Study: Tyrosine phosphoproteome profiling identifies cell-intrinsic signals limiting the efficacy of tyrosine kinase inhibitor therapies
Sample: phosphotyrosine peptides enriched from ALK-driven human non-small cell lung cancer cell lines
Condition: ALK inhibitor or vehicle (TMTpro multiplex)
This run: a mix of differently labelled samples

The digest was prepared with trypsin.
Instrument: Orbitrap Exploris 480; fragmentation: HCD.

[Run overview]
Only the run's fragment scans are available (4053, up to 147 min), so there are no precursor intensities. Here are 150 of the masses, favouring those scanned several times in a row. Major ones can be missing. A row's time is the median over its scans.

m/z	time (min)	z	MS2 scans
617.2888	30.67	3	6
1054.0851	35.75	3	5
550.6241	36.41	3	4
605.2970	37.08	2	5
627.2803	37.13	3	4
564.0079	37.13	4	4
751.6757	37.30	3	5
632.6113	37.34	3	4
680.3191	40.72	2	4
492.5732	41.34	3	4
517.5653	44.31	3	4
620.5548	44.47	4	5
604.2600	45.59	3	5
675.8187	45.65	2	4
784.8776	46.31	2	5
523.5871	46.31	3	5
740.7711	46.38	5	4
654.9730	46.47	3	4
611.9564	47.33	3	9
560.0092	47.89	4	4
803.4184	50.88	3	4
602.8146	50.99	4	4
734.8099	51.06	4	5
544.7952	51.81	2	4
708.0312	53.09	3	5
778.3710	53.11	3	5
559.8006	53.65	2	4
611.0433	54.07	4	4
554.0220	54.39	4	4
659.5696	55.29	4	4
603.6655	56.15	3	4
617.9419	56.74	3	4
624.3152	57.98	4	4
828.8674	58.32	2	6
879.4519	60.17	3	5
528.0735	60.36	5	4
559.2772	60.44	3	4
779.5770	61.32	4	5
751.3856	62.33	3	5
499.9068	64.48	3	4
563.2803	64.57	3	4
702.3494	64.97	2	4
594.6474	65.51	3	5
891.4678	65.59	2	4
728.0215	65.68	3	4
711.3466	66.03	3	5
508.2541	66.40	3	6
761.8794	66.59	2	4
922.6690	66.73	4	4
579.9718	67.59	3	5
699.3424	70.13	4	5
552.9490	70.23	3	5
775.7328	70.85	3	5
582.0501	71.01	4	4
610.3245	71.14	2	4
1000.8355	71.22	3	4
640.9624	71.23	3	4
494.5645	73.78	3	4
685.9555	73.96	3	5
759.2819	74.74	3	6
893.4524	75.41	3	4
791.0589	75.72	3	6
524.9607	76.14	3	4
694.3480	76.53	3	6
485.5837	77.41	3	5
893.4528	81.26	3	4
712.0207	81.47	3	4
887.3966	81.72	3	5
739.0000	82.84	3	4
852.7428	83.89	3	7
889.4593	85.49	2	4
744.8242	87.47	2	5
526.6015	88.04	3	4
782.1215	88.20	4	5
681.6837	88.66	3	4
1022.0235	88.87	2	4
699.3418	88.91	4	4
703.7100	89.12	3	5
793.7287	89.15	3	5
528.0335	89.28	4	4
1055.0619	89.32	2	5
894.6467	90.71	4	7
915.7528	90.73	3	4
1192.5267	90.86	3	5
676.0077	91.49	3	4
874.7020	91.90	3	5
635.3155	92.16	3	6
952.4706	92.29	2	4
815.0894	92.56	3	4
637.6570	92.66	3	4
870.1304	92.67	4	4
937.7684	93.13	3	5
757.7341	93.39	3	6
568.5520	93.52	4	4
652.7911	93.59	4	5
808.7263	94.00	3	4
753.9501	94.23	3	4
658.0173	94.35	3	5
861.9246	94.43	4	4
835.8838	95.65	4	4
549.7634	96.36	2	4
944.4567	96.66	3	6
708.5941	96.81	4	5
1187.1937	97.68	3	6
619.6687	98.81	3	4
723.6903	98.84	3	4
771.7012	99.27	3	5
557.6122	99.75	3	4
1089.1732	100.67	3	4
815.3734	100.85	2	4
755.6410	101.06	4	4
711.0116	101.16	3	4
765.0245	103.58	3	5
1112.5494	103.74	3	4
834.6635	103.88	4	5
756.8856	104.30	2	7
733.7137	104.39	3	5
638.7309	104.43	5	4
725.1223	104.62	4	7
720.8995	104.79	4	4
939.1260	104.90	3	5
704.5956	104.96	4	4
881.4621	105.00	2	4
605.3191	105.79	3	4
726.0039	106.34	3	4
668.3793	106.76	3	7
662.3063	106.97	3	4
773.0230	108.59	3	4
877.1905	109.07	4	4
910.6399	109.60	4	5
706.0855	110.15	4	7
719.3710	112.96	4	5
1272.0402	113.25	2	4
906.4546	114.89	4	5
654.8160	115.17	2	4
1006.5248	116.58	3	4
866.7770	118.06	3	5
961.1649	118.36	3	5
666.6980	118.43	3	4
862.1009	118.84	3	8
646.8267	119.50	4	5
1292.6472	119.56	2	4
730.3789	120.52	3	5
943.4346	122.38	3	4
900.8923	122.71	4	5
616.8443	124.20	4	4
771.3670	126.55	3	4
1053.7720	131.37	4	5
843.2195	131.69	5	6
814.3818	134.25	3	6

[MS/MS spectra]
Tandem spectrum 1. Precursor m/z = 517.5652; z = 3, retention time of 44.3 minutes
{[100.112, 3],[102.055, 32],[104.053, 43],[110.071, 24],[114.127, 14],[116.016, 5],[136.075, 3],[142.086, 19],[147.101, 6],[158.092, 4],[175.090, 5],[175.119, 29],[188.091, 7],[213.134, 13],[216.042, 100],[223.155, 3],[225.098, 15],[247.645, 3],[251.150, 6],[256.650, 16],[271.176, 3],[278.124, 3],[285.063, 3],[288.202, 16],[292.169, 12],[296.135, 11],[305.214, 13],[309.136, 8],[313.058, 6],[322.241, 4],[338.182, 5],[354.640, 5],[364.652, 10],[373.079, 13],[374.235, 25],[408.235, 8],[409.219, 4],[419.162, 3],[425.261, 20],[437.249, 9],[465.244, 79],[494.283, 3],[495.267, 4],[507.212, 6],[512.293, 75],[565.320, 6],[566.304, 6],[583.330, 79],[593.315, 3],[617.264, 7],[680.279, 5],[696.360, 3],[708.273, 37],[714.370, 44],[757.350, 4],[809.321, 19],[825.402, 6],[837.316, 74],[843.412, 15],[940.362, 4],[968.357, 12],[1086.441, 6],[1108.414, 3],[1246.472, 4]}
Assignments: [(175.119, "y1 +R"), (288.202, "y2 +L"), (425.261, "y3 +H"), (213.134, "y3++"), (512.293, "y4 +S"), (256.650, "y4++"), (583.330, "y5 +A"), (292.169, "y5++"), (714.370, "y6 +M"), (843.412, "y7 +E"), (1086.441, "y8 +Y(+79.97)"), (465.244, "b1 +(+304.21)-C(+57.02)"), (708.273, "b2 +Y(+79.97)"), (837.316, "b3 +E"), (968.357, "b4 +M"), (158.092, "y1-NH3"), (271.176, "y2-NH3"), (408.235, "y3-NH3"), (494.283, "y4-H2O"), (495.267, "y4-NH3"), (247.645, "y4-H2O++"), (565.320, "y5-H2O"), (566.304, "y5-NH3"), (696.360, "y6-H2O"), (825.402, "y7-H2O"), (1108.414, "b6-H2O"), (437.249, "a1"), (680.279, "a2"), (809.321, "a3"), (940.362, "a4"), (223.155, "internal-HL-CO"), (225.098, "internal-SH"), (251.150, "internal-HL"), (278.124, "internal-ASH-H2O"), (296.135, "internal-ASH"), (338.182, "internal-SHL"), (373.079, "internal-Y(+79.97)E"), (409.219, "internal-ASHL"), (419.162, "internal-EMAS"), (102.055, "imm(E)"), (104.053, "imm(M)"), (110.071, "imm(H)"), (136.075, "imm(Y)"), (216.042, "imm(Y(ph))"), (305.214, "cleaved tag")]
Candidate sequences:
#1 (+304.21)-C(+57.02)Y(+79.97)EMASHLR 99%

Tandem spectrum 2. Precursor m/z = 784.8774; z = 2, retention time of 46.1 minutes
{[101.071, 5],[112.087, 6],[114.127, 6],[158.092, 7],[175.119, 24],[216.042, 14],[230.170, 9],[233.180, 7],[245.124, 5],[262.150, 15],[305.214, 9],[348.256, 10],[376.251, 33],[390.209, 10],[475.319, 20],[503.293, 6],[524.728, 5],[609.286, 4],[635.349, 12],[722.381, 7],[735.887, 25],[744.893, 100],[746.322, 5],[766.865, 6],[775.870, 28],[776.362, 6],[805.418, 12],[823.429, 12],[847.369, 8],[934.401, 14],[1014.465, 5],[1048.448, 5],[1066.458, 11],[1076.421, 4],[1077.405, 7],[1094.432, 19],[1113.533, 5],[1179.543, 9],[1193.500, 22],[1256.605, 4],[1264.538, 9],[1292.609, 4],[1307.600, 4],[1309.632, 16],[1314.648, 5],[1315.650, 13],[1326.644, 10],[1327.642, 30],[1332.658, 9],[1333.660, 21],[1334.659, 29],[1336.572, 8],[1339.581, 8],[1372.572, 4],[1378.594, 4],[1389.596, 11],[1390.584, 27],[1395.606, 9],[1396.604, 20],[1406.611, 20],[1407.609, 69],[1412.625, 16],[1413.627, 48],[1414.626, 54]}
Assignments: [(175.119, "y1 +R"), (262.150, "y2 +S"), (390.209, "y3 +Q"), (503.293, "y4 +L"), (746.322, "y5 +Y(+79.97)"), (847.369, "y6 +T"), (934.401, "y7 +S"), (1094.432, "y8 +C(+57.02)"), (1193.500, "y9 +V"), (376.251, "b1 +(+304.21)-A"), (475.319, "b2 +V"), (635.349, "b3 +C(+57.02)"), (722.381, "b4 +S"), (823.429, "b5 +T"), (1066.458, "b6 +Y(+79.97)"), (1179.543, "b7 +L"), (1307.600, "b8 +Q"), (158.092, "y1-NH3"), (245.124, "y2-NH3"), (1076.421, "y8-H2O"), (1077.405, "y8-NH3"), (805.418, "b5-H2O"), (1048.448, "b6-H2O"), (348.256, "a1"), (735.887, "precursor-H3PO4++"), (775.870, "precursor-H2O++"), (776.362, "precursor-NH3++"), (101.071, "imm(Q)"), (112.087, "imm(R-NH3)"), (216.042, "imm(Y(ph))"), (305.214, "cleaved tag")]
Candidate sequences:
#1 (+304.21)-AVC(+57.02)STY(+79.97)LQSR 99%

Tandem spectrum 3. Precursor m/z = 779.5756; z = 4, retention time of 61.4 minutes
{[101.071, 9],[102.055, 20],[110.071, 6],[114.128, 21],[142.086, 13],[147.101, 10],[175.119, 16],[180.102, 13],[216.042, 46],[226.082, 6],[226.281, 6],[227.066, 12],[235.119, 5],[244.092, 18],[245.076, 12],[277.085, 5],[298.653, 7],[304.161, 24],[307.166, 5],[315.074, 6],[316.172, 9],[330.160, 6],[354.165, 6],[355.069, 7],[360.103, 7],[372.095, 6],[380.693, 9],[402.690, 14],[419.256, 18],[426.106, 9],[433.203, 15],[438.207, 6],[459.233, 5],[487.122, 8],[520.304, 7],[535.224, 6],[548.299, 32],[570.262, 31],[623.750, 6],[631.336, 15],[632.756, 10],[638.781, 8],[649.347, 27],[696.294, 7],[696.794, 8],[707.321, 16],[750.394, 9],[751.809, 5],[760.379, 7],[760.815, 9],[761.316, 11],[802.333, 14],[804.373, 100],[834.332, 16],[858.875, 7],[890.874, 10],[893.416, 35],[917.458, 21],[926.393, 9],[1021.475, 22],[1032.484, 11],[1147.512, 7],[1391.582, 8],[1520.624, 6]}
Assignments: [(175.119, "y1 +R"), (304.161, "y2 +E"), (433.203, "y3 +E"), (570.262, "y4 +H"), (707.321, "y5 +H"), (354.165, "y5++"), (804.373, "y6 +P"), (402.690, "y6++"), (917.458, "y7 +L"), (459.233, "y7++"), (1032.484, "y8 +D"), (1147.512, "y9 +D"), (638.781, "y10++ +E"), (1391.582, "y11 +D"), (696.294, "y11++"), (1520.624, "y12 +E"), (760.815, "y12++"), (834.332, "y13++ +M(+15.99)"), (890.874, "y14++ +L"), (926.393, "y15++ +A"), (419.256, "b1 +(+304.21)-N"), (548.299, "b2 +E"), (649.347, "b3 +T"), (893.416, "b5 +ED"), (1021.475, "b6 +Q"), (751.809, "y12-H2O++"), (802.333, "y13-CH4SO++"), (858.875, "y14-CH4SO++"), (631.336, "b3-H2O"), (760.379, "b4-H2O"), (520.304, "a2"), (227.066, "internal-ED-H2O"), (235.119, "internal-PH"), (244.092, "internal-DQ"), (245.076, "internal-ED"), (277.085, "internal-M(+15.99)E"), (315.074, "internal-Y(+79.97)A"), (360.103, "internal-DED"), (372.095, "internal-QY(+79.97)"), (487.122, "internal-DQY(+79.97)"), (101.071, "imm(Q)"), (102.055, "imm(E)"), (110.071, "imm(H)"), (216.042, "imm(Y(ph))"), (696.794, "y11++ isotope"), (761.316, "y12++ isotope")]
Candidate sequences:
#1 (+304.21)-NETEDQY(+79.97)ALM(+15.99)EDEDDLPHHEER 99%

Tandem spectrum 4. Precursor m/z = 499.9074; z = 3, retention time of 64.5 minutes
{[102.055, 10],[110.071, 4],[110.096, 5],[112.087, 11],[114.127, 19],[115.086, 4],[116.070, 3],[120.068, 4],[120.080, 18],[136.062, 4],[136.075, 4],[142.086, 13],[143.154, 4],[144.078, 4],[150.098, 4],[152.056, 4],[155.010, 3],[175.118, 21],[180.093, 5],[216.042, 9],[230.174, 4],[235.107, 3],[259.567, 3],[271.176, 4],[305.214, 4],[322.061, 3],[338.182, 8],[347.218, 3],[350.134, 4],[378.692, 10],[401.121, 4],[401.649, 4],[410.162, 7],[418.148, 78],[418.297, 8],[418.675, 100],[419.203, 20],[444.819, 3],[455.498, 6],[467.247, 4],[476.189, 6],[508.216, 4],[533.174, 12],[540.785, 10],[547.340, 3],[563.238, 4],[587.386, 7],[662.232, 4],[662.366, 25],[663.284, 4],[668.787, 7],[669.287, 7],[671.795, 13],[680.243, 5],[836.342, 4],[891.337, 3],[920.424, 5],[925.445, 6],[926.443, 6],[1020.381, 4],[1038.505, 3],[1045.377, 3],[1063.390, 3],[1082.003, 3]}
Assignments: [(175.118, "y1 +R"), (418.148, "y2 +Y(+79.97)"), (533.174, "y3 +D"), (836.342, "y5 +FR"), (418.675, "y5++"), (476.189, "y6++ +D"), (418.297, "b1 +(+304.21)-L"), (547.340, "b2 +E"), (662.366, "b3 +D"), (540.785, "b6++ +FRD"), (401.121, "y2-NH3"), (410.162, "y5-NH3++"), (1063.390, "y7-NH3"), (467.247, "precursor-H3PO4+++"), (419.203, "internal-DFR"), (662.232, "internal-FRDY(+79.97)"), (102.055, "imm(E)"), (112.087, "imm(R-NH3)"), (120.080, "imm(F)"), (136.075, "imm(Y)"), (216.042, "imm(Y(ph))"), (305.214, "cleaved tag")]
Candidate sequences:
#1 (+304.21)-LEDFRDY(+79.97)R 99%

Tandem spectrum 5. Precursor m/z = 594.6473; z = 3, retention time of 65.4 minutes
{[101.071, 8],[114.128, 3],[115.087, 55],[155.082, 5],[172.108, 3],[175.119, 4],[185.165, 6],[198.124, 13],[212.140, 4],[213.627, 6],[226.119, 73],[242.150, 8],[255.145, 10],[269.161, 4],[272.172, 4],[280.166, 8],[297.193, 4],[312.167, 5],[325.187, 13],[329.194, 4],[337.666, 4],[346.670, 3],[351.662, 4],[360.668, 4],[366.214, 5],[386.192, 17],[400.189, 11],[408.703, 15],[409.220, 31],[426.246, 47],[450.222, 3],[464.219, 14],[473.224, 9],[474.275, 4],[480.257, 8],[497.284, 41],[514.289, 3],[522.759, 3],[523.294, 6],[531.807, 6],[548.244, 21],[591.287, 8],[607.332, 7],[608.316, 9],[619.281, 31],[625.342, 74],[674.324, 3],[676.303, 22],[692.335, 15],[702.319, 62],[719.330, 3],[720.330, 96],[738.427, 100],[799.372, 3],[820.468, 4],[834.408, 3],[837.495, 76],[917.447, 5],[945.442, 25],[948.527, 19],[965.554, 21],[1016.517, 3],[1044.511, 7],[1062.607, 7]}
Assignments: [(175.119, "y1 +R"), (272.172, "y2 +P"), (329.194, "y3 +G"), (426.246, "y4 +P"), (213.627, "y4++"), (497.284, "y5 +A"), (625.342, "y6 +Q"), (738.427, "y7 +I"), (837.495, "y8 +V"), (965.554, "y9 +Q"), (1062.607, "y10 +P"), (531.807, "y10++"), (548.244, "b1 +(+304.21)-Y(+79.97)"), (619.281, "b2 +A"), (720.330, "b3 +T"), (945.442, "b5 +PQ"), (1044.511, "b6 +V"), (255.145, "y2-NH3"), (312.167, "y3-NH3"), (409.220, "y4-NH3"), (480.257, "y5-NH3"), (608.316, "y6-NH3"), (820.468, "y8-NH3"), (948.527, "y9-NH3"), (523.294, "y10-NH3++"), (702.319, "b3-H2O"), (799.372, "b4-H2O"), (591.287, "a2"), (692.335, "a3"), (917.447, "a5"), (1016.517, "a6"), (155.082, "internal-PG"), (198.124, "internal-PQ-CO"), (226.119, "internal-PQ"), (242.150, "internal-IQ"), (325.187, "internal-PQV"), (101.071, "imm(Q)")]
Candidate sequences:
#1 (+304.21)-Y(+79.97)ATPQVIQAPGPR 99%

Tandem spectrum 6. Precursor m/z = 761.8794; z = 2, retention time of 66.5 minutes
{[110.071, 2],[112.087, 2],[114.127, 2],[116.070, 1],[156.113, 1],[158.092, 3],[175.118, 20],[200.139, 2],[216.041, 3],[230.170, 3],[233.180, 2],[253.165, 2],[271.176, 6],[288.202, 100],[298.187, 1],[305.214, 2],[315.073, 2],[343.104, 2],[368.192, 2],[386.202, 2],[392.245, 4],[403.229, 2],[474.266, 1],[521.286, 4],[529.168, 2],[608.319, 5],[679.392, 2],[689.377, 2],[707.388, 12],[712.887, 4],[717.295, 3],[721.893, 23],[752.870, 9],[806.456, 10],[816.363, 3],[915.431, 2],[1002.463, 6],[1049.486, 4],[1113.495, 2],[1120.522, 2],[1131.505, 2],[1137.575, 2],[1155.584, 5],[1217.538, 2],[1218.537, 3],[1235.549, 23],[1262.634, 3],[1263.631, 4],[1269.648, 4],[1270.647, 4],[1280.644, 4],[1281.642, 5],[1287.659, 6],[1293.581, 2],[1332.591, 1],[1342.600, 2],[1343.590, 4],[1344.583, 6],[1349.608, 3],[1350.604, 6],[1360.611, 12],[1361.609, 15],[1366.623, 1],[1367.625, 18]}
Assignments: [(175.118, "y1 +R"), (288.202, "y2 +I"), (403.229, "y3 +D"), (474.266, "y4 +A"), (717.295, "y5 +Y(+79.97)"), (816.363, "y6 +V"), (915.431, "y7 +V"), (1002.463, "y8 +S"), (1131.505, "y9 +E"), (392.245, "b1 +(+304.21)-S"), (521.286, "b2 +E"), (608.319, "b3 +S"), (707.388, "b4 +V"), (806.456, "b5 +V"), (1049.486, "b6 +Y(+79.97)"), (1120.522, "b7 +A"), (1235.549, "b8 +D"), (158.092, "y1-NH3"), (271.176, "y2-NH3"), (386.202, "y3-NH3"), (1113.495, "y9-H2O"), (689.377, "b4-H2O"), (1217.538, "b8-H2O"), (679.392, "a4"), (712.887, "precursor-H3PO4++"), (752.870, "precursor-H2O++"), (315.073, "internal-Y(+79.97)A"), (343.104, "internal-VY(+79.97)"), (529.168, "internal-VY(+79.97)AD"), (112.087, "imm(R-NH3)"), (216.041, "imm(Y(ph))"), (305.214, "cleaved tag"), (1218.537, "b8-H2O isotope")]
Candidate sequences:
#1 (+304.21)-SESVVY(+79.97)ADIR 99%

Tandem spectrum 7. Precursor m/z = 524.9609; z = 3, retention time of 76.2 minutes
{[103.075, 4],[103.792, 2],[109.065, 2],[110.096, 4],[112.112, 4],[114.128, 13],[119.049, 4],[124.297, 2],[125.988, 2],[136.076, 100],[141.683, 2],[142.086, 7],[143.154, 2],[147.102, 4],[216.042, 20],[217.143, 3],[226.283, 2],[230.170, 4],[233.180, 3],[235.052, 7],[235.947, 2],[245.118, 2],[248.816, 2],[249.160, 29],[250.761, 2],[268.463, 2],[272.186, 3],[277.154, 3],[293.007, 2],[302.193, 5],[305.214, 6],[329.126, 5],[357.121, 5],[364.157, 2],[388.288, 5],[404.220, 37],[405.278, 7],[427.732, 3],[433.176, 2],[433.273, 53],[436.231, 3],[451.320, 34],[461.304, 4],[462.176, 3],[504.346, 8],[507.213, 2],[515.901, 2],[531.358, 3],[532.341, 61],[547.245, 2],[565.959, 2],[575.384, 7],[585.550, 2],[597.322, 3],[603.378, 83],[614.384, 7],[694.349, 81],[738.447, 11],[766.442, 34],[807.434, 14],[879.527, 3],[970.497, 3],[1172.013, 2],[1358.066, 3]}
Assignments: [(451.320, "y1 +K(+304.21)"), (694.349, "y2 +Y(+79.97)"), (807.434, "y3 +I"), (404.220, "y3++"), (970.497, "y4 +Y"), (433.273, "b1 +(+304.21)-Q"), (532.341, "b2 +V"), (603.378, "b3 +A"), (766.442, "b4 +Y"), (879.527, "b5 +I"), (405.278, "a1"), (504.346, "a2"), (575.384, "a3"), (738.447, "a4"), (249.160, "internal-YI-CO"), (277.154, "internal-YI"), (329.126, "internal-IY(+79.97)-CO"), (357.121, "internal-IY(+79.97)"), (136.076, "imm(Y)"), (216.042, "imm(Y(ph))"), (305.214, "cleaved tag")]
Candidate sequences:
#1 (+304.21)-QVAYIY(+79.97)K(+304.21) 99%

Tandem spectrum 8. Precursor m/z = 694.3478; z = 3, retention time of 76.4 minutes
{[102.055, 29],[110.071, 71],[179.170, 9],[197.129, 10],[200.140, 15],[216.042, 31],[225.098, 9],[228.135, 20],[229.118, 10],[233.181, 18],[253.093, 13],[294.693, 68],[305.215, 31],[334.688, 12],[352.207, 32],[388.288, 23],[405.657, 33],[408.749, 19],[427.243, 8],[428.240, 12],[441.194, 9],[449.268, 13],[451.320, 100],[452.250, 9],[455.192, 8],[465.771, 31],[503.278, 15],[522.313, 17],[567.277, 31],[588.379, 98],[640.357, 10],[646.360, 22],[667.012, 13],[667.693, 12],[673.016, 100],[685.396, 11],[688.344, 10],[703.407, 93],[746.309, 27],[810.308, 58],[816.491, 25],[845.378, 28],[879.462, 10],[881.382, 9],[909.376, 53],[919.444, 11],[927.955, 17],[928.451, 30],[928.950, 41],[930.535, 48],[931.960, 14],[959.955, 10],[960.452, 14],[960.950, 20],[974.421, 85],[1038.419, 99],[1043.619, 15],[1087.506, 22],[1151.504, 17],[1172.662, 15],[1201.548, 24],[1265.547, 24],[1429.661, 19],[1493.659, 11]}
Assignments: [(451.320, "y1 +K(+304.21)"), (588.379, "y2 +H"), (294.693, "y2++"), (703.407, "y3 +D"), (352.207, "y3++"), (816.491, "y4 +I"), (408.749, "y4++"), (930.535, "y5 +N"), (465.771, "y5++"), (1043.619, "y6 +I"), (522.313, "y6++"), (1172.662, "y7 +E"), (452.250, "b1 +(+304.21)-M(+15.99)"), (567.277, "b2 +D"), (810.308, "b3 +Y(+79.97)"), (909.376, "b4 +V"), (1038.419, "b5 +E"), (1151.504, "b6 +I"), (1265.547, "b7 +N"), (1493.659, "b9 +ID"), (685.396, "y3-H2O"), (503.278, "b2-CH4SO"), (746.309, "b3-CH4SO"), (845.378, "b4-CH4SO"), (974.421, "b5-CH4SO"), (1087.506, "b6-CH4SO"), (1201.548, "b7-CH4SO"), (1429.661, "b9-CH4SO"), (881.382, "a4"), (673.016, "precursor-CH4SO+++"), (688.344, "precursor-H2O+++"), (200.140, "internal-IN-CO"), (225.098, "internal-DH-CO"), (228.135, "internal-IN"), (229.118, "internal-VE"), (253.093, "internal-DH"), (102.055, "imm(E)"), (110.071, "imm(H)"), (216.042, "imm(Y(ph))"), (305.215, "cleaved tag")]
Candidate sequences:
#1 (+304.21)-M(+15.99)DY(+79.97)VEINIDHK(+304.21) 99%

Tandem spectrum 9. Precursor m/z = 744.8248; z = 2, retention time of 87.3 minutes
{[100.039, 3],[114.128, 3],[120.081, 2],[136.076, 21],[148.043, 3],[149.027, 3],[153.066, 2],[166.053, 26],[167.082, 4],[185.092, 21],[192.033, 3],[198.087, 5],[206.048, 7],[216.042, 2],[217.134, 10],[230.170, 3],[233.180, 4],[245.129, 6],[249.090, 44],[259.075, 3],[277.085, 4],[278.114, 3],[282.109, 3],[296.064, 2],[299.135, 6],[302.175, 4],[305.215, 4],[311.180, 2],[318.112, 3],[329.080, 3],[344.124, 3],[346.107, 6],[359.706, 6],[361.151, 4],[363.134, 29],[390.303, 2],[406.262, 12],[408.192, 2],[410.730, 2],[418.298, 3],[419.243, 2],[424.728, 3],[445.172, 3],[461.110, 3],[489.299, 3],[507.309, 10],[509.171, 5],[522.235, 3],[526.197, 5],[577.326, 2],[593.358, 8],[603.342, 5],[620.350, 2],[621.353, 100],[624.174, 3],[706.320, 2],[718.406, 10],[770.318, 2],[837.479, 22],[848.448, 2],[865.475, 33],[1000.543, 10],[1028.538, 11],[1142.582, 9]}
Assignments: [(166.053, "y1 +M(+15.99)"), (461.110, "y3 +NT(+79.97)"), (624.174, "y4 +Y"), (406.262, "b1 +(+304.21)-T"), (507.309, "b2 +T"), (621.353, "b3 +N"), (718.406, "b4 +P"), (865.475, "b5 +F"), (1028.538, "b6 +Y"), (1142.582, "b7 +N"), (148.043, "y1-H2O"), (249.090, "y2-H3PO4"), (363.134, "y3-H3PO4"), (526.197, "y4-H3PO4"), (770.318, "y6-H3PO4"), (489.299, "b2-H2O"), (603.342, "b3-H2O"), (848.448, "b5-NH3"), (593.358, "a3"), (837.479, "a5"), (1000.543, "a6"), (217.134, "internal-PF-CO"), (245.129, "internal-PF"), (278.114, "internal-YN"), (296.064, "internal-NT(+79.97)"), (408.192, "internal-PFY"), (522.235, "internal-NPFY"), (120.081, "imm(F)"), (136.076, "imm(Y)"), (305.215, "cleaved tag")]
Candidate sequences:
#1 (+304.21)-TTNPFYNT(+79.97)M(+15.99) 99%

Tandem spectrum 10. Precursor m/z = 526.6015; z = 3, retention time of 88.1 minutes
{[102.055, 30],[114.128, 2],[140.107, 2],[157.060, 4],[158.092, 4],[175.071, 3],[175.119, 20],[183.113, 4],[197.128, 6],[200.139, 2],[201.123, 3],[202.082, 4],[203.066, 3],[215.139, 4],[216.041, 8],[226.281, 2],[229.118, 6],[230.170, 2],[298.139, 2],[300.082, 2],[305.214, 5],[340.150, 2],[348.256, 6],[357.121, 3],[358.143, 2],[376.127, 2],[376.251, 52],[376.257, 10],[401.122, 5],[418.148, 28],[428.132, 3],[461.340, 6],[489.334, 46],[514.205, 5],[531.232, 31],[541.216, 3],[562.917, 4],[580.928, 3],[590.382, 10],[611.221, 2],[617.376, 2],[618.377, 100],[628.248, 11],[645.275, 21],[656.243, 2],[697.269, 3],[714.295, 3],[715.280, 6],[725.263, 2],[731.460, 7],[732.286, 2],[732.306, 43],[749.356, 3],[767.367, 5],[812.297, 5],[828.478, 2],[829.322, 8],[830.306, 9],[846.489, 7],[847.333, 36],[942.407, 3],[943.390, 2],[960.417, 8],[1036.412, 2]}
Assignments: [(175.119, "y1 +R"), (418.148, "y2 +Y(+79.97)"), (531.232, "y3 +L"), (645.275, "y4 +N"), (732.306, "y5 +S"), (847.333, "y6 +D"), (960.417, "y7 +L"), (376.251, "b1 +(+304.21)-A"), (489.334, "b2 +L"), (618.377, "b3 +E"), (731.460, "b4 +L"), (846.489, "b5 +D"), (158.092, "y1-NH3"), (401.122, "y2-NH3"), (514.205, "y3-NH3"), (628.248, "y4-NH3"), (714.295, "y5-H2O"), (715.280, "y5-NH3"), (358.143, "y5-NH3++"), (829.322, "y6-H2O"), (830.306, "y6-NH3"), (942.407, "y7-H2O"), (943.390, "y7-NH3"), (828.478, "b5-H2O"), (348.256, "a1"), (461.340, "a2"), (590.382, "a3"), (175.071, "internal-DS-CO"), (201.123, "internal-LD-CO"), (202.082, "internal-SN"), (203.066, "internal-DS"), (229.118, "internal-LD"), (357.121, "internal-LY(+79.97)"), (102.055, "imm(E)"), (216.041, "imm(Y(ph))"), (305.214, "cleaved tag")]
Candidate sequences:
#1 (+304.21)-ALELDSNLY(+79.97)R 99%

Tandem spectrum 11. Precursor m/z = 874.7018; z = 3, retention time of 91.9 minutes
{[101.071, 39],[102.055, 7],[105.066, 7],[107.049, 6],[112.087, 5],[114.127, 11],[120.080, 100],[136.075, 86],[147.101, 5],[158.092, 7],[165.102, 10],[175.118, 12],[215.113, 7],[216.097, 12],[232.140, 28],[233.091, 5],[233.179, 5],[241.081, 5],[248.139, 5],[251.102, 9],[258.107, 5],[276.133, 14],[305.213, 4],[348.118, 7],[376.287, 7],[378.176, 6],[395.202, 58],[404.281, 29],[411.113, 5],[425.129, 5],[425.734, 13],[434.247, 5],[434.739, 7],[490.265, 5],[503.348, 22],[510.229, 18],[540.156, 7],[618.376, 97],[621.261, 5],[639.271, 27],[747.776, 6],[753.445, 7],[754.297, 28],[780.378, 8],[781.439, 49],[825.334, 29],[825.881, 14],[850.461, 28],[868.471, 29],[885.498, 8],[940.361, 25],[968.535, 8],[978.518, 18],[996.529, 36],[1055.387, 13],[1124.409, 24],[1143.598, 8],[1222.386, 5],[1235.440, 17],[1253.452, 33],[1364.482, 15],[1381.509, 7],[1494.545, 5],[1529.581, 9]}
Assignments: [(175.118, "y1 +R"), (232.140, "y2 +G"), (395.202, "y3 +Y"), (510.229, "y4 +D"), (639.271, "y5 +E"), (754.297, "y6 +D"), (825.334, "y7 +A"), (940.361, "y8 +D"), (1055.387, "y9 +D"), (1222.386, "y10 +S(+79.97)"), (404.281, "b1 +(+304.21)-V"), (503.348, "b2 +V"), (618.376, "b3 +D"), (781.439, "b4 +Y"), (868.471, "b5 +S"), (996.529, "b6 +Q"), (1143.598, "b7 +F"), (158.092, "y1-NH3"), (215.113, "y2-NH3"), (378.176, "y3-NH3"), (621.261, "y5-H2O"), (1124.409, "y10-H3PO4"), (1253.452, "y11-H3PO4"), (1381.509, "y12-H3PO4"), (850.461, "b5-H2O"), (978.518, "b6-H2O"), (376.287, "a1"), (753.445, "a4"), (968.535, "a6"), (216.097, "internal-SQ"), (233.091, "internal-YS-H2O"), (248.139, "internal-QF-CO"), (251.102, "internal-YS"), (258.107, "internal-QE"), (276.133, "internal-QF"), (101.071, "imm(Q)"), (102.055, "imm(E)"), (112.087, "imm(R-NH3)"), (120.080, "imm(F)"), (136.075, "imm(Y)"), (305.213, "cleaved tag")]
Candidate sequences:
#1 (+304.21)-VVDYSQFQES(+79.97)DDADEDYGR 99%

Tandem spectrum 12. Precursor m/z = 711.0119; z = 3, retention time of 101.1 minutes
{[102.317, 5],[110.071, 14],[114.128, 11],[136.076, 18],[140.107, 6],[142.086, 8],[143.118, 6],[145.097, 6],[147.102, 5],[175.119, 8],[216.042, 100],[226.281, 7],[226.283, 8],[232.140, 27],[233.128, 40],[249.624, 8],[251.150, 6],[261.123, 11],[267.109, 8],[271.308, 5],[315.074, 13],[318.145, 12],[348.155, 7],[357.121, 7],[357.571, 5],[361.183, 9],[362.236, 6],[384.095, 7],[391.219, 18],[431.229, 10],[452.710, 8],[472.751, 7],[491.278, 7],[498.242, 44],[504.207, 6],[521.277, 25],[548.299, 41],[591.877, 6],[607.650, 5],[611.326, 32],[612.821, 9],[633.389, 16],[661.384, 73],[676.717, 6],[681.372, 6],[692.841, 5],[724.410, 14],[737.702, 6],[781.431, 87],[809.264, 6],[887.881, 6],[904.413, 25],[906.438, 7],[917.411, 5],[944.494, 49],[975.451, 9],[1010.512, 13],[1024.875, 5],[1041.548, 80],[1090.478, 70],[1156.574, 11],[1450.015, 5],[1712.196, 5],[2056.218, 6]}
Assignments: [(175.119, "y1 +R"), (232.140, "y2 +G"), (361.183, "y3 +E"), (498.242, "y4 +H"), (249.624, "y4++"), (611.326, "y5 +L"), (724.410, "y6 +L"), (781.431, "y7 +G"), (391.219, "y7++"), (944.494, "y8 +Y"), (472.751, "y8++"), (1041.548, "y9 +P"), (521.277, "y9++"), (1156.574, "y10 +D"), (362.236, "b1 +(+304.21)-G"), (491.278, "b2 +E"), (548.299, "b3 +G"), (661.384, "b4 +L"), (904.413, "b5 +Y(+79.97)"), (975.451, "b6 +A"), (1090.478, "b7 +D"), (633.389, "a4"), (233.128, "internal-PY-CO"), (251.150, "internal-LH"), (261.123, "internal-PY"), (267.109, "internal-HE"), (315.074, "internal-Y(+79.97)A"), (318.145, "internal-PYG"), (357.121, "internal-LY(+79.97)"), (431.229, "internal-PYGL"), (681.372, "internal-PYGLLH"), (110.071, "imm(H)"), (136.076, "imm(Y)"), (216.042, "imm(Y(ph))")]
Candidate sequences:
#1 (+304.21)-GEGLY(+79.97)ADPYGLLHEGR 99%

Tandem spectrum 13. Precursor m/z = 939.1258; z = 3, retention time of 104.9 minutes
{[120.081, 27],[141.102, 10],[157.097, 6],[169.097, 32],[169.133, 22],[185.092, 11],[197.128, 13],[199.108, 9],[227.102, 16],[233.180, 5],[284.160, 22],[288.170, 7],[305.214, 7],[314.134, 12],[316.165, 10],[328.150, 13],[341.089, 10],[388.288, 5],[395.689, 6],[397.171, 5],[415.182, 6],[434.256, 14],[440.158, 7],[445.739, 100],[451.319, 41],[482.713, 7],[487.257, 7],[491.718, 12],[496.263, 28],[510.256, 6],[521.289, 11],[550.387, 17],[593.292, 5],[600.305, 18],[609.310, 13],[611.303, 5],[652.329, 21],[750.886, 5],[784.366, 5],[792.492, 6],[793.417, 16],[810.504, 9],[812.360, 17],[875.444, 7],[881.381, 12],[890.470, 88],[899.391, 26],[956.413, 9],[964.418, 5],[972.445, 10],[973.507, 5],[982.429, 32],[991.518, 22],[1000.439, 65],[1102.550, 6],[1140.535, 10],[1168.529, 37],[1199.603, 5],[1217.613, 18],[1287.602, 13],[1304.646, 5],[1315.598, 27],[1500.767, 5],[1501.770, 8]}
Assignments: [(451.319, "y1 +K(+304.21)"), (550.387, "y2 +V"), (793.417, "y3 +Y(+79.97)"), (890.470, "y4 +P"), (445.739, "y4++"), (991.518, "y5 +T"), (496.263, "y5++"), (1217.613, "y7 +PE"), (609.310, "y7++"), (1304.646, "y8 +S"), (1500.767, "y10 +PV"), (750.886, "y10++"), (434.256, "b1 +(+304.21)-E"), (521.289, "b2 +S"), (652.329, "b3 +M"), (812.360, "b4 +C(+57.02)"), (899.391, "b5 +S"), (1000.439, "b6 +T"), (1168.529, "b8 +PA"), (1315.598, "b9 +F"), (973.507, "y5-H2O"), (487.257, "y5-H2O++"), (1102.550, "y6-H2O"), (1199.603, "y7-H2O"), (600.305, "y7-H2O++"), (881.381, "b5-H2O"), (982.429, "b6-H2O"), (784.366, "a4"), (972.445, "a6"), (1140.535, "a8"), (1287.602, "a9"), (141.102, "internal-PA-CO"), (157.097, "internal-SP-CO"), (169.097, "internal-PA"), (169.133, "internal-PV-CO"), (185.092, "internal-SP"), (197.128, "internal-PV"), (199.108, "internal-TP"), (227.102, "internal-PE"), (284.160, "internal-PVS"), (314.134, "internal-SPE"), (316.165, "internal-PAF"), (328.150, "internal-PET"), (341.089, "internal-PY(+79.97)"), (415.182, "internal-SPET"), (440.158, "internal-PY(+79.97)V"), (510.256, "internal-PVSPE"), (611.303, "internal-PVSPET"), (120.081, "imm(F)"), (305.214, "cleaved tag"), (1501.770, "y10 isotope")]
Candidate sequences:
#1 (+304.21)-ESMC(+57.02)STPAFPVSPETPY(+79.97)VK(+304.21) 99%

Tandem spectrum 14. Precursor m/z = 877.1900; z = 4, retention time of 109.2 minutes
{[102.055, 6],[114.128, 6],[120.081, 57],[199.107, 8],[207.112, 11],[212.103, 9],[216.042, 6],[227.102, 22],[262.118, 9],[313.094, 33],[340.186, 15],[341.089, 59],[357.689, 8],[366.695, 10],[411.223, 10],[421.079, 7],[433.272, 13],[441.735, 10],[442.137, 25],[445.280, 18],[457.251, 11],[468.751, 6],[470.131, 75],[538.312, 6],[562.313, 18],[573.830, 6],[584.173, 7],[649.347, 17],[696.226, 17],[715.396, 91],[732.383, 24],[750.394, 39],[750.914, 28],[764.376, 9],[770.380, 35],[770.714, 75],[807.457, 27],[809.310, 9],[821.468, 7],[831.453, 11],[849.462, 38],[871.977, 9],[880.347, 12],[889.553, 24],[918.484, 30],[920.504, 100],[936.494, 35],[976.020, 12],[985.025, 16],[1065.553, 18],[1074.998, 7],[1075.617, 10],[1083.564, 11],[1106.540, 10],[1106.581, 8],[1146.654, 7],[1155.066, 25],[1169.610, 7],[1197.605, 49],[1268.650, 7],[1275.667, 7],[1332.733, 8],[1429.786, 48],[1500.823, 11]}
Assignments: [(457.251, "y4"), (889.553, "y5 +K(+304.21)"), (445.280, "y5++"), (1075.617, "y7 +AD"), (538.312, "y7++"), (1146.654, "y8 +A"), (573.830, "y8++"), (1332.733, "y9 +W"), (1429.786, "y10 +P"), (715.396, "y10++"), (1500.823, "y11 +A"), (750.914, "y11++"), (807.457, "y12++ +L"), (871.977, "y13++ +E"), (920.504, "y14++ +P"), (985.025, "y15++ +E"), (1106.540, "y16++ +Y(+79.97)"), (1155.066, "y17++ +P"), (770.380, "y17+++"), (433.272, "b1 +(+304.21)-Q"), (562.313, "b2 +E"), (649.347, "b3 +S"), (750.394, "b4 +T"), (849.462, "b5 +V"), (936.494, "b6 +S"), (1083.564, "b7 +F"), (1197.605, "b8 +N"), (976.020, "y15-H2O++"), (732.383, "b4-H2O"), (831.453, "b5-H2O"), (918.484, "b6-H2O"), (1065.553, "b7-H2O"), (821.468, "a5"), (1169.610, "a8"), (199.107, "internal-EP-CO"), (212.103, "internal-NP"), (227.102, "internal-EP"), (262.118, "internal-FN"), (313.094, "internal-PY(+79.97)-CO"), (340.186, "internal-PEL"), (341.089, "internal-PY(+79.97)"), (411.223, "internal-PELA"), (470.131, "internal-PY(+79.97)E"), (584.173, "internal-NPY(+79.97)E"), (696.226, "internal-PY(+79.97)EPE"), (809.310, "internal-PY(+79.97)EPEL"), (102.055, "imm(E)"), (120.081, "imm(F)"), (216.042, "imm(Y(ph))"), (770.714, "y17+++ isotope")]
Candidate sequences:
#1 (+304.21)-QESTVSFNPY(+79.97)EPELAPWAADK(+304.21)GPQR 99%

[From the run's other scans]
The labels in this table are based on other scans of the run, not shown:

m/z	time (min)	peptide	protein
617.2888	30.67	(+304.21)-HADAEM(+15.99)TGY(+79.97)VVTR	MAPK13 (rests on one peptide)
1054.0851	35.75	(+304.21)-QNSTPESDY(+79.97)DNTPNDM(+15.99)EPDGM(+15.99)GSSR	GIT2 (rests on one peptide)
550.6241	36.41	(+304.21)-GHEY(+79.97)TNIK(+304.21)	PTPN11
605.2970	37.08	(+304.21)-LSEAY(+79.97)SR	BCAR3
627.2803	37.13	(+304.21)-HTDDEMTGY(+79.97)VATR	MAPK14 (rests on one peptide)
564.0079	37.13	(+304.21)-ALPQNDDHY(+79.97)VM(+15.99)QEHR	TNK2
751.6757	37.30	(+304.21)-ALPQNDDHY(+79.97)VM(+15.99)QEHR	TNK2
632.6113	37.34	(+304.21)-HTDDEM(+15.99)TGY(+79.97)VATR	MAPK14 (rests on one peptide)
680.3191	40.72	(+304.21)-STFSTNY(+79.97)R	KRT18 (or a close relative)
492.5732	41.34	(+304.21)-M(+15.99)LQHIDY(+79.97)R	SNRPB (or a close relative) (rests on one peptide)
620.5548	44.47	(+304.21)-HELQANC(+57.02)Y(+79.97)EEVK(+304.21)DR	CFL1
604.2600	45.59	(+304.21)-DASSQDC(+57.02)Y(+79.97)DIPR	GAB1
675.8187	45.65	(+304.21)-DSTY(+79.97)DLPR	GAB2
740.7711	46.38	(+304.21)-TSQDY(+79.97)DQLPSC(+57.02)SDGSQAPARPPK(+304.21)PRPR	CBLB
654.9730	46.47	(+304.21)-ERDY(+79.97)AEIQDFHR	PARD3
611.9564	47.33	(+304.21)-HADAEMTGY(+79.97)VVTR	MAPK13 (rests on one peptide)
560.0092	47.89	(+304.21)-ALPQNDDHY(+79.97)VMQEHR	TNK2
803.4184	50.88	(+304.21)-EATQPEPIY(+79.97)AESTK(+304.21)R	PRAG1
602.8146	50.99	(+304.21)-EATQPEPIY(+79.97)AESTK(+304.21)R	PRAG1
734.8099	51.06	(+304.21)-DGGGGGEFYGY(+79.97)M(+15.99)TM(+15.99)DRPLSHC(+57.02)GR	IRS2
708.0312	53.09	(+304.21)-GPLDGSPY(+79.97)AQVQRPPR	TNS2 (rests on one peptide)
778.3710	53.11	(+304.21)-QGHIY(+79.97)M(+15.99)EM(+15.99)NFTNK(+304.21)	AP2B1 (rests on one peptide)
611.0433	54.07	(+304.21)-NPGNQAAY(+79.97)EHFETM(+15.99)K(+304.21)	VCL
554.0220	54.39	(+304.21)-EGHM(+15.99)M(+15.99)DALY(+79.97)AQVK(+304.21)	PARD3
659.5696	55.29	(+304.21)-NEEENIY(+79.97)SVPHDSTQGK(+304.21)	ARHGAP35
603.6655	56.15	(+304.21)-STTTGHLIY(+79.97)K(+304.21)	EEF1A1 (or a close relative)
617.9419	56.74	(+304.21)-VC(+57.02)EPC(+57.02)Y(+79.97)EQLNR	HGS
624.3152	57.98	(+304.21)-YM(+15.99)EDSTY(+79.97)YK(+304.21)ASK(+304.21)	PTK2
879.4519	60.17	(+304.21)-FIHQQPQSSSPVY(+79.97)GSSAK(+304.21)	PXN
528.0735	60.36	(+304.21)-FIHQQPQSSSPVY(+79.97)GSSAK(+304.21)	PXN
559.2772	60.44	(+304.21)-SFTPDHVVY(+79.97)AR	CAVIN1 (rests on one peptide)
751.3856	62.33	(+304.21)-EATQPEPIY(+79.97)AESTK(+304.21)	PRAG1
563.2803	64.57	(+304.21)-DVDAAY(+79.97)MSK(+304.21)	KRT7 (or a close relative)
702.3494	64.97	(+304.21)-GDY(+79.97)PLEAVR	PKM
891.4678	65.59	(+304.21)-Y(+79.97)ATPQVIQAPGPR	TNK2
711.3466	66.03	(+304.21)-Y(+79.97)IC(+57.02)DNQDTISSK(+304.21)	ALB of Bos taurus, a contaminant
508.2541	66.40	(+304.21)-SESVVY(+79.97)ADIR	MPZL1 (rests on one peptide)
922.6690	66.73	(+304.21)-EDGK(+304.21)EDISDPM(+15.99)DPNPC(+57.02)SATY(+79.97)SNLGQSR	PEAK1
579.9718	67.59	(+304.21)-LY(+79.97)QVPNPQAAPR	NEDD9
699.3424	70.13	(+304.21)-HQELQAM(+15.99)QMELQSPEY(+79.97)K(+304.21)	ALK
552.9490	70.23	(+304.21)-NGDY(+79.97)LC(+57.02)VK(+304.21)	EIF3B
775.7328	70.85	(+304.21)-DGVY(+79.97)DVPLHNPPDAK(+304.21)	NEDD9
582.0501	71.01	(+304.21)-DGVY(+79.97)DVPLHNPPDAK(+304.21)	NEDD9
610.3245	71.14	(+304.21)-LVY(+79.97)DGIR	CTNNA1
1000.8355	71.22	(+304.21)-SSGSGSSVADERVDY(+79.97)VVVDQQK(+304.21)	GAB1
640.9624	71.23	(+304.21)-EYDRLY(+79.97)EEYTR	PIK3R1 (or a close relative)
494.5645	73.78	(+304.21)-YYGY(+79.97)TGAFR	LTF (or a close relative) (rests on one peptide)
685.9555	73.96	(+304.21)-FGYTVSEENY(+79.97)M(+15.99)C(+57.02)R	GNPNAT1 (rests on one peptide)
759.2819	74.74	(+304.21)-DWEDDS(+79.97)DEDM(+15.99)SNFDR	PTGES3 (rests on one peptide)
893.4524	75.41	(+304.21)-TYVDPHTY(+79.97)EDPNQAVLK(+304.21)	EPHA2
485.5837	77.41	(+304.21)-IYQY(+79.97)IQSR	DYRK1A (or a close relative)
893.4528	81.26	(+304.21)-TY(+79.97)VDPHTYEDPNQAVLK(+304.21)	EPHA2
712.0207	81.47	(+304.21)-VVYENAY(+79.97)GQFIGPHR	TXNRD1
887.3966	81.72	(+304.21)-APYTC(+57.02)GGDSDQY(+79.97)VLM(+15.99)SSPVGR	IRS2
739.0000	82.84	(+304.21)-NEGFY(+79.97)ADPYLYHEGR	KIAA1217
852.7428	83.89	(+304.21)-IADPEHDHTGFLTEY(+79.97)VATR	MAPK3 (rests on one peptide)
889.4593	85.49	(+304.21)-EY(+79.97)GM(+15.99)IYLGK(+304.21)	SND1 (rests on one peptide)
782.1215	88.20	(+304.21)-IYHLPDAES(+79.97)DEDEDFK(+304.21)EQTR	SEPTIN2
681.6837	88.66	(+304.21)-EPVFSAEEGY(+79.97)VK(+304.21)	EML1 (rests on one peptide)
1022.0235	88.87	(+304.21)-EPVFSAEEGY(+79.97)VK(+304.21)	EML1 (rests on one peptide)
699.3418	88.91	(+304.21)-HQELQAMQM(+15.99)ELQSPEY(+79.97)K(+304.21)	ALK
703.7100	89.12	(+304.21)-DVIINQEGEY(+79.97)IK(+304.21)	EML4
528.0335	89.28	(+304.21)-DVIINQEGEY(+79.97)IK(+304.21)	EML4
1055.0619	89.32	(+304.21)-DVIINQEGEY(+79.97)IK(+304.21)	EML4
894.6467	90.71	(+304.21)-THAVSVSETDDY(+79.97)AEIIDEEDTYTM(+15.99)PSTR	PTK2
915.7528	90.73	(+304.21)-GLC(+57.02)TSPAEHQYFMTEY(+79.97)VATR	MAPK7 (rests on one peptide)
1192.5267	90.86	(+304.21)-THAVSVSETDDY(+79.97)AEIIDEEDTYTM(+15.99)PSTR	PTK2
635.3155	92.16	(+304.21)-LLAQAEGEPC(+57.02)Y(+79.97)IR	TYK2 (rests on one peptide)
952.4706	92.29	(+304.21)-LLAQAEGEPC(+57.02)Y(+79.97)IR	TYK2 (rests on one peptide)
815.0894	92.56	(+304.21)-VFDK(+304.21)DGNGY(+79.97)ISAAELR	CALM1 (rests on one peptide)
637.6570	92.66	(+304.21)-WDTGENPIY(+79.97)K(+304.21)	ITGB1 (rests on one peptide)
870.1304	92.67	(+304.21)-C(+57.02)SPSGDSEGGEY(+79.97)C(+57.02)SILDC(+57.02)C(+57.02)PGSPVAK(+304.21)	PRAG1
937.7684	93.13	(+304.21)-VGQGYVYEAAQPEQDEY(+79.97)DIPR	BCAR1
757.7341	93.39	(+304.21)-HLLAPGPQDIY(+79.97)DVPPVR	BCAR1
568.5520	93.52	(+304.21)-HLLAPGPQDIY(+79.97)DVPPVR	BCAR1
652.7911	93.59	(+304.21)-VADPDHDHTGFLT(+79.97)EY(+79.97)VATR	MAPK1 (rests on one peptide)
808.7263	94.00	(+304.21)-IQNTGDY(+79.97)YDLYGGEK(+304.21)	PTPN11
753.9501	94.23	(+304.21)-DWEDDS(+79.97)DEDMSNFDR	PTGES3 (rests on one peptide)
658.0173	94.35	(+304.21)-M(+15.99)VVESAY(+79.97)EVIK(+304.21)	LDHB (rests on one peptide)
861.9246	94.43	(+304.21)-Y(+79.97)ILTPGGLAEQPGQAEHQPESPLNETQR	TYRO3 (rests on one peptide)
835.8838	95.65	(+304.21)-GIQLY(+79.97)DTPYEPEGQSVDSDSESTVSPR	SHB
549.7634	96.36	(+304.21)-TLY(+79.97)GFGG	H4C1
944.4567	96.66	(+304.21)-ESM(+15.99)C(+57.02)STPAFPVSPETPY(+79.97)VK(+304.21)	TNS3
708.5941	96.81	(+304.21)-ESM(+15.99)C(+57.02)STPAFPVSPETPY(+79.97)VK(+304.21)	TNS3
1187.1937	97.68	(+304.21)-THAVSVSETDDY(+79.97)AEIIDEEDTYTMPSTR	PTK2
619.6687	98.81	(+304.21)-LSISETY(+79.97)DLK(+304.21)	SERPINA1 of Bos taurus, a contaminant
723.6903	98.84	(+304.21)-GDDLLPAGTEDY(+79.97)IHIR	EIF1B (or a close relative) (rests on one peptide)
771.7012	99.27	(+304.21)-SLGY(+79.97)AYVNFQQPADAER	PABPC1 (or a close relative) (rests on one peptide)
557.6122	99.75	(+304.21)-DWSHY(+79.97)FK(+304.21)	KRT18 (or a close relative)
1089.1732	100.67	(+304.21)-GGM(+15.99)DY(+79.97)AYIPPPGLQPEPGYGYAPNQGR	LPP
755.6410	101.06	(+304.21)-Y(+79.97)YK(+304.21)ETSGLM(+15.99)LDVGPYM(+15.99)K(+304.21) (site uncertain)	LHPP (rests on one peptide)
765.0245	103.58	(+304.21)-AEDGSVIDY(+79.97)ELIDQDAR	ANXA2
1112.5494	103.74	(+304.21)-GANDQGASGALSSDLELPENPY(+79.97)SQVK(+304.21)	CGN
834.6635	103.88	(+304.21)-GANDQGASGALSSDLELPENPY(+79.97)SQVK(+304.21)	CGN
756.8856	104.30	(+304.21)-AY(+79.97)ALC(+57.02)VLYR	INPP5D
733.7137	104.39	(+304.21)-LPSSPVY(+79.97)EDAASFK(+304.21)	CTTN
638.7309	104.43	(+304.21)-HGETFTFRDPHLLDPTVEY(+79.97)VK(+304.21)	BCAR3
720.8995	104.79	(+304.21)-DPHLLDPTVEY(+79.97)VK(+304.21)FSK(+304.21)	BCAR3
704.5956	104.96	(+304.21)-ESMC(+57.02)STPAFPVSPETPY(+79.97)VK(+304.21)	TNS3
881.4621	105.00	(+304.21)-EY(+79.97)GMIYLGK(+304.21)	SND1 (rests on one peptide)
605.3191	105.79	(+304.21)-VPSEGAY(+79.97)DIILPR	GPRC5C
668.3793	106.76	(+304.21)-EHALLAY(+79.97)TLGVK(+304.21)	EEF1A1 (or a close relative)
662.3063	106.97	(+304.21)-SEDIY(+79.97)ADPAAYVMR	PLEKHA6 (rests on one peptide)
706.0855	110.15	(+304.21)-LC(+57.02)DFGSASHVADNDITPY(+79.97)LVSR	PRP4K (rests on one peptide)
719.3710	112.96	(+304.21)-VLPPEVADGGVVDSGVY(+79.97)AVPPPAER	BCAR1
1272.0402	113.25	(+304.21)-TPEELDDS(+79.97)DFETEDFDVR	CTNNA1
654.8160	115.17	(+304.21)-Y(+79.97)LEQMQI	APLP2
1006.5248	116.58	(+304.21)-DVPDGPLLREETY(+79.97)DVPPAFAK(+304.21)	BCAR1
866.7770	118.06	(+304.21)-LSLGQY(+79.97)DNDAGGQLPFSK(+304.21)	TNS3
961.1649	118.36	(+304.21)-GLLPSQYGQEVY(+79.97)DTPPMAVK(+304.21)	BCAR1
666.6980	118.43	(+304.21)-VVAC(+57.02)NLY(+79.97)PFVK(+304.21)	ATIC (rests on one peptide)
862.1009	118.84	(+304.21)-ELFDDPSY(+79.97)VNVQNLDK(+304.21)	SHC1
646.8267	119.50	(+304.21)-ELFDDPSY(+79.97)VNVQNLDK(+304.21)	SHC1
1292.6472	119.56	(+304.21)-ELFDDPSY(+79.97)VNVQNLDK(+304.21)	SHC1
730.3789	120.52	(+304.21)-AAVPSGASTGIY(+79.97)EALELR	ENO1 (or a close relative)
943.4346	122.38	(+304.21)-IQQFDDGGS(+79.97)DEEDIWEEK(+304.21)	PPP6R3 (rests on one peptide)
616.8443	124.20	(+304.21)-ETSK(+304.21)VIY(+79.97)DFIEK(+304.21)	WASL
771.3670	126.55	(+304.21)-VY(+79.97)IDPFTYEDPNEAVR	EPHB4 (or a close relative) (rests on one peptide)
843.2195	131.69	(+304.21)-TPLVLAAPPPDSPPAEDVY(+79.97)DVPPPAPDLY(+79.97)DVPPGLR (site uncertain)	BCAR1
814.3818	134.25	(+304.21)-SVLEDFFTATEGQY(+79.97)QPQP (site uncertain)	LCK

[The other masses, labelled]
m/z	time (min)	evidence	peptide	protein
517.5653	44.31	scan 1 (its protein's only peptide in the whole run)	(+304.21)-C(+57.02)Y(+79.97)EMASHLR	PFN1 (rests on one peptide)
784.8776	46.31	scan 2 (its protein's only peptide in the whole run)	(+304.21)-AVC(+57.02)STY(+79.97)LQSR	HIPK1 (or a close relative) (rests on one peptide)
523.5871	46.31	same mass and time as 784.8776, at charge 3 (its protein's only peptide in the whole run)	(+304.21)-AVC(+57.02)STY(+79.97)LQSR	HIPK1 (or a close relative) (rests on one peptide)
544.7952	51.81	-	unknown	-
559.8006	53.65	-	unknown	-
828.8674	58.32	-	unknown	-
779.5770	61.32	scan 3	(+304.21)-NETEDQY(+79.97)ALM(+15.99)EDEDDLPHHEER	PIK3R2
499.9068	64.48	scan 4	(+304.21)-LEDFRDY(+79.97)R	ACTN1 (or a close relative)
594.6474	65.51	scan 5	(+304.21)-Y(+79.97)ATPQVIQAPGPR	TNK2
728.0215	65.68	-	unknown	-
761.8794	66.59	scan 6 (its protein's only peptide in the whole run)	(+304.21)-SESVVY(+79.97)ADIR	MPZL1 (rests on one peptide)
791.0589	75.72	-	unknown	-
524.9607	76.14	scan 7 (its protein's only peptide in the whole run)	(+304.21)-QVAYIY(+79.97)K(+304.21)	CAP1 (rests on one peptide)
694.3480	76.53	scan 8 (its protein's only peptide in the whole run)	(+304.21)-M(+15.99)DY(+79.97)VEINIDHK(+304.21)	HDLBP (rests on one peptide)
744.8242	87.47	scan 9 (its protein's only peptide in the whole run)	(+304.21)-TTNPFYNT(+79.97)M(+15.99)	SSH2 (rests on one peptide)
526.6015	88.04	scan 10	(+304.21)-ALELDSNLY(+79.97)R	MYH9
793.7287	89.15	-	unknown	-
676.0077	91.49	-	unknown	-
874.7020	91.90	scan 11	(+304.21)-VVDYSQFQES(+79.97)DDADEDYGR	NUCKS1
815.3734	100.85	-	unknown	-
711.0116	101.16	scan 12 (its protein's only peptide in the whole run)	(+304.21)-GEGLY(+79.97)ADPYGLLHEGR	SRCIN1 (rests on one peptide)
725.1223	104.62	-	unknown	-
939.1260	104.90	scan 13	(+304.21)-ESMC(+57.02)STPAFPVSPETPY(+79.97)VK(+304.21)	TNS3
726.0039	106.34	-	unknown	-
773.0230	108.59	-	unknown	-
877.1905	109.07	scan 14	(+304.21)-QESTVSFNPY(+79.97)EPELAPWAADK(+304.21)GPQR	SYK
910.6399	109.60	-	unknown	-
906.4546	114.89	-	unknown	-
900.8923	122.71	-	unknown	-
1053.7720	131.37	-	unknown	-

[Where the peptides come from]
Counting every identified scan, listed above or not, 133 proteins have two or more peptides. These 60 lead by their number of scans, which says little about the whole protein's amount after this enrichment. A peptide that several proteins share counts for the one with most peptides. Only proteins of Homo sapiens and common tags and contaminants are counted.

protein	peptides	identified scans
Focal adhesion kinase 1 (PTK2, Q05397)	5	136
Breast cancer anti-estrogen resistance protein 1 (BCAR1, P56945)	12	109
Cyclin-dependent kinase 1 (CDK1, P06493)	2	75
SH2 domain-containing adapter protein B (SHB, Q15464)	8	67
Glycogen synthase kinase-3 beta (GSK3B, P49841) (or a close relative)	2	64
Echinoderm microtubule-associated protein-like 4 (EML4, Q9HC35)	7	63
ALK tyrosine kinase receptor (ALK, Q9UM73)	5	63
Insulin receptor substrate 2 (IRS2, Q9Y4H2)	9	58
Paxillin (PXN, P49023)	4	54
Annexin A2 (ANXA2, P07355)	9	51
GRB2-associated-binding protein 1 (GAB1, Q13480)	9	47
Activated CDC42 kinase 1 (TNK2, Q07912)	5	45
Tensin-3 (TNS3, Q68CZ2)	6	44
Inactive tyrosine-protein kinase PRAG1 (PRAG1, Q86YV5)	6	42
Actin, cytoplasmic 2 (ACTG1, P63261) (or a close relative)	8	40
Talin-1 (TLN1, Q9Y490)	6	39
Src substrate cortactin (CTTN, Q14247)	7	38
Ephrin type-A receptor 2 (EPHA2, P29317)	5	38
Tyrosine-protein phosphatase non-receptor type 11 (PTPN11, Q06124)	4	37
SHC-transforming protein 1 (SHC1, P29353)	5	35
Enhancer of filamentation 1 (NEDD9, Q14511)	8	34
Lipoma-preferred partner (LPP, Q93052)	4	31
Breast cancer anti-estrogen resistance protein 3 (BCAR3, O75815)	6	30
Partitioning defective 3 homolog (PARD3, Q8TEW0)	5	30
Tensin-1 (TNS1, Q9HBL0)	4	26
Keratin, type II cytoskeletal 7 (KRT7, P08729)	4	25
Thioredoxin reductase 1, cytoplasmic (TXNRD1, Q16881)	3	25
Insulin receptor substrate 1 (IRS1, P35568)	7	24
Tyrosine-protein kinase Lyn (LYN, P07948)	6	23
Keratin, type I cytoskeletal 18 (KRT18, P05783)	5	23
Vinculin (VCL, P18206)	3	23
Vimentin (VIM, P08670)	6	22
Glucose-6-phosphate 1-dehydrogenase (G6PD, P11413)	5	22
Phosphatidylinositol 3-kinase regulatory subunit beta (PIK3R2, O00459)	4	22
Dual specificity tyrosine-phosphorylation-regulated kinase 1A (DYRK1A, Q13627)	3	22
Rho guanine nucleotide exchange factor 5 (ARHGEF5, Q12774)	5	21
Plectin (PLEC, Q15149)	6	19
Tyrosine-protein kinase receptor UFO (AXL, P30530)	5	19
GRB2-associated-binding protein 2 (GAB2, Q9UQC2)	4	19
Elongation factor 1-alpha 1 (EEF1A1, P68104) (or a close relative)	3	18
Phosphatidylinositol 3-kinase regulatory subunit alpha (PIK3R1, P27986)	4	17
Alpha-enolase (ENO1, P06733)	3	17
Intersectin-2 (ITSN2, Q9NZM3)	3	17
Albumin (ALB, P02769, Bos taurus), a common contaminant	2	17
Catenin alpha-1 (CTNNA1, P35221)	3	16
Phosphatidylinositol 3,4,5-trisphosphate 5-phosphatase 1 (INPP5D, Q92835)	3	15
Disintegrin and metalloproteinase domain-containing protein 9 (ADAM9, Q13443)	3	15
Transgelin-2 (TAGLN2, P37802)	2	15
Ankyrin repeat and SAM domain-containing protein 1A (ANKS1A, Q92625)	2	15
Actin nucleation-promoting factor WASL (WASL, O00401)	2	15
Tyrosine-protein kinase Lck (LCK, P06239)	2	15
Heat shock protein HSP 90-alpha (HSP90AA1, P07900) (or a close relative)	3	14
Hepatocyte growth factor-regulated tyrosine kinase substrate (HGS, O14964)	3	14
L-lactate dehydrogenase A chain (LDHA, P00338)	2	14
Filamin-A (FLNA, P21333)	3	13
Phosphatidylinositol 3,4,5-trisphosphate 5-phosphatase 2 (INPPL1, O15357)	3	13
Glutathione S-transferase P (GSTP1, P09211)	3	13
Nuclear ubiquitous casein and cyclin-dependent kinase substrate 1 (NUCKS1, Q9H1E3)	2	13
Sickle tail protein homolog (KIAA1217, Q5T5P2)	2	13
Catenin delta-1 (CTNND1, O60716)	4	12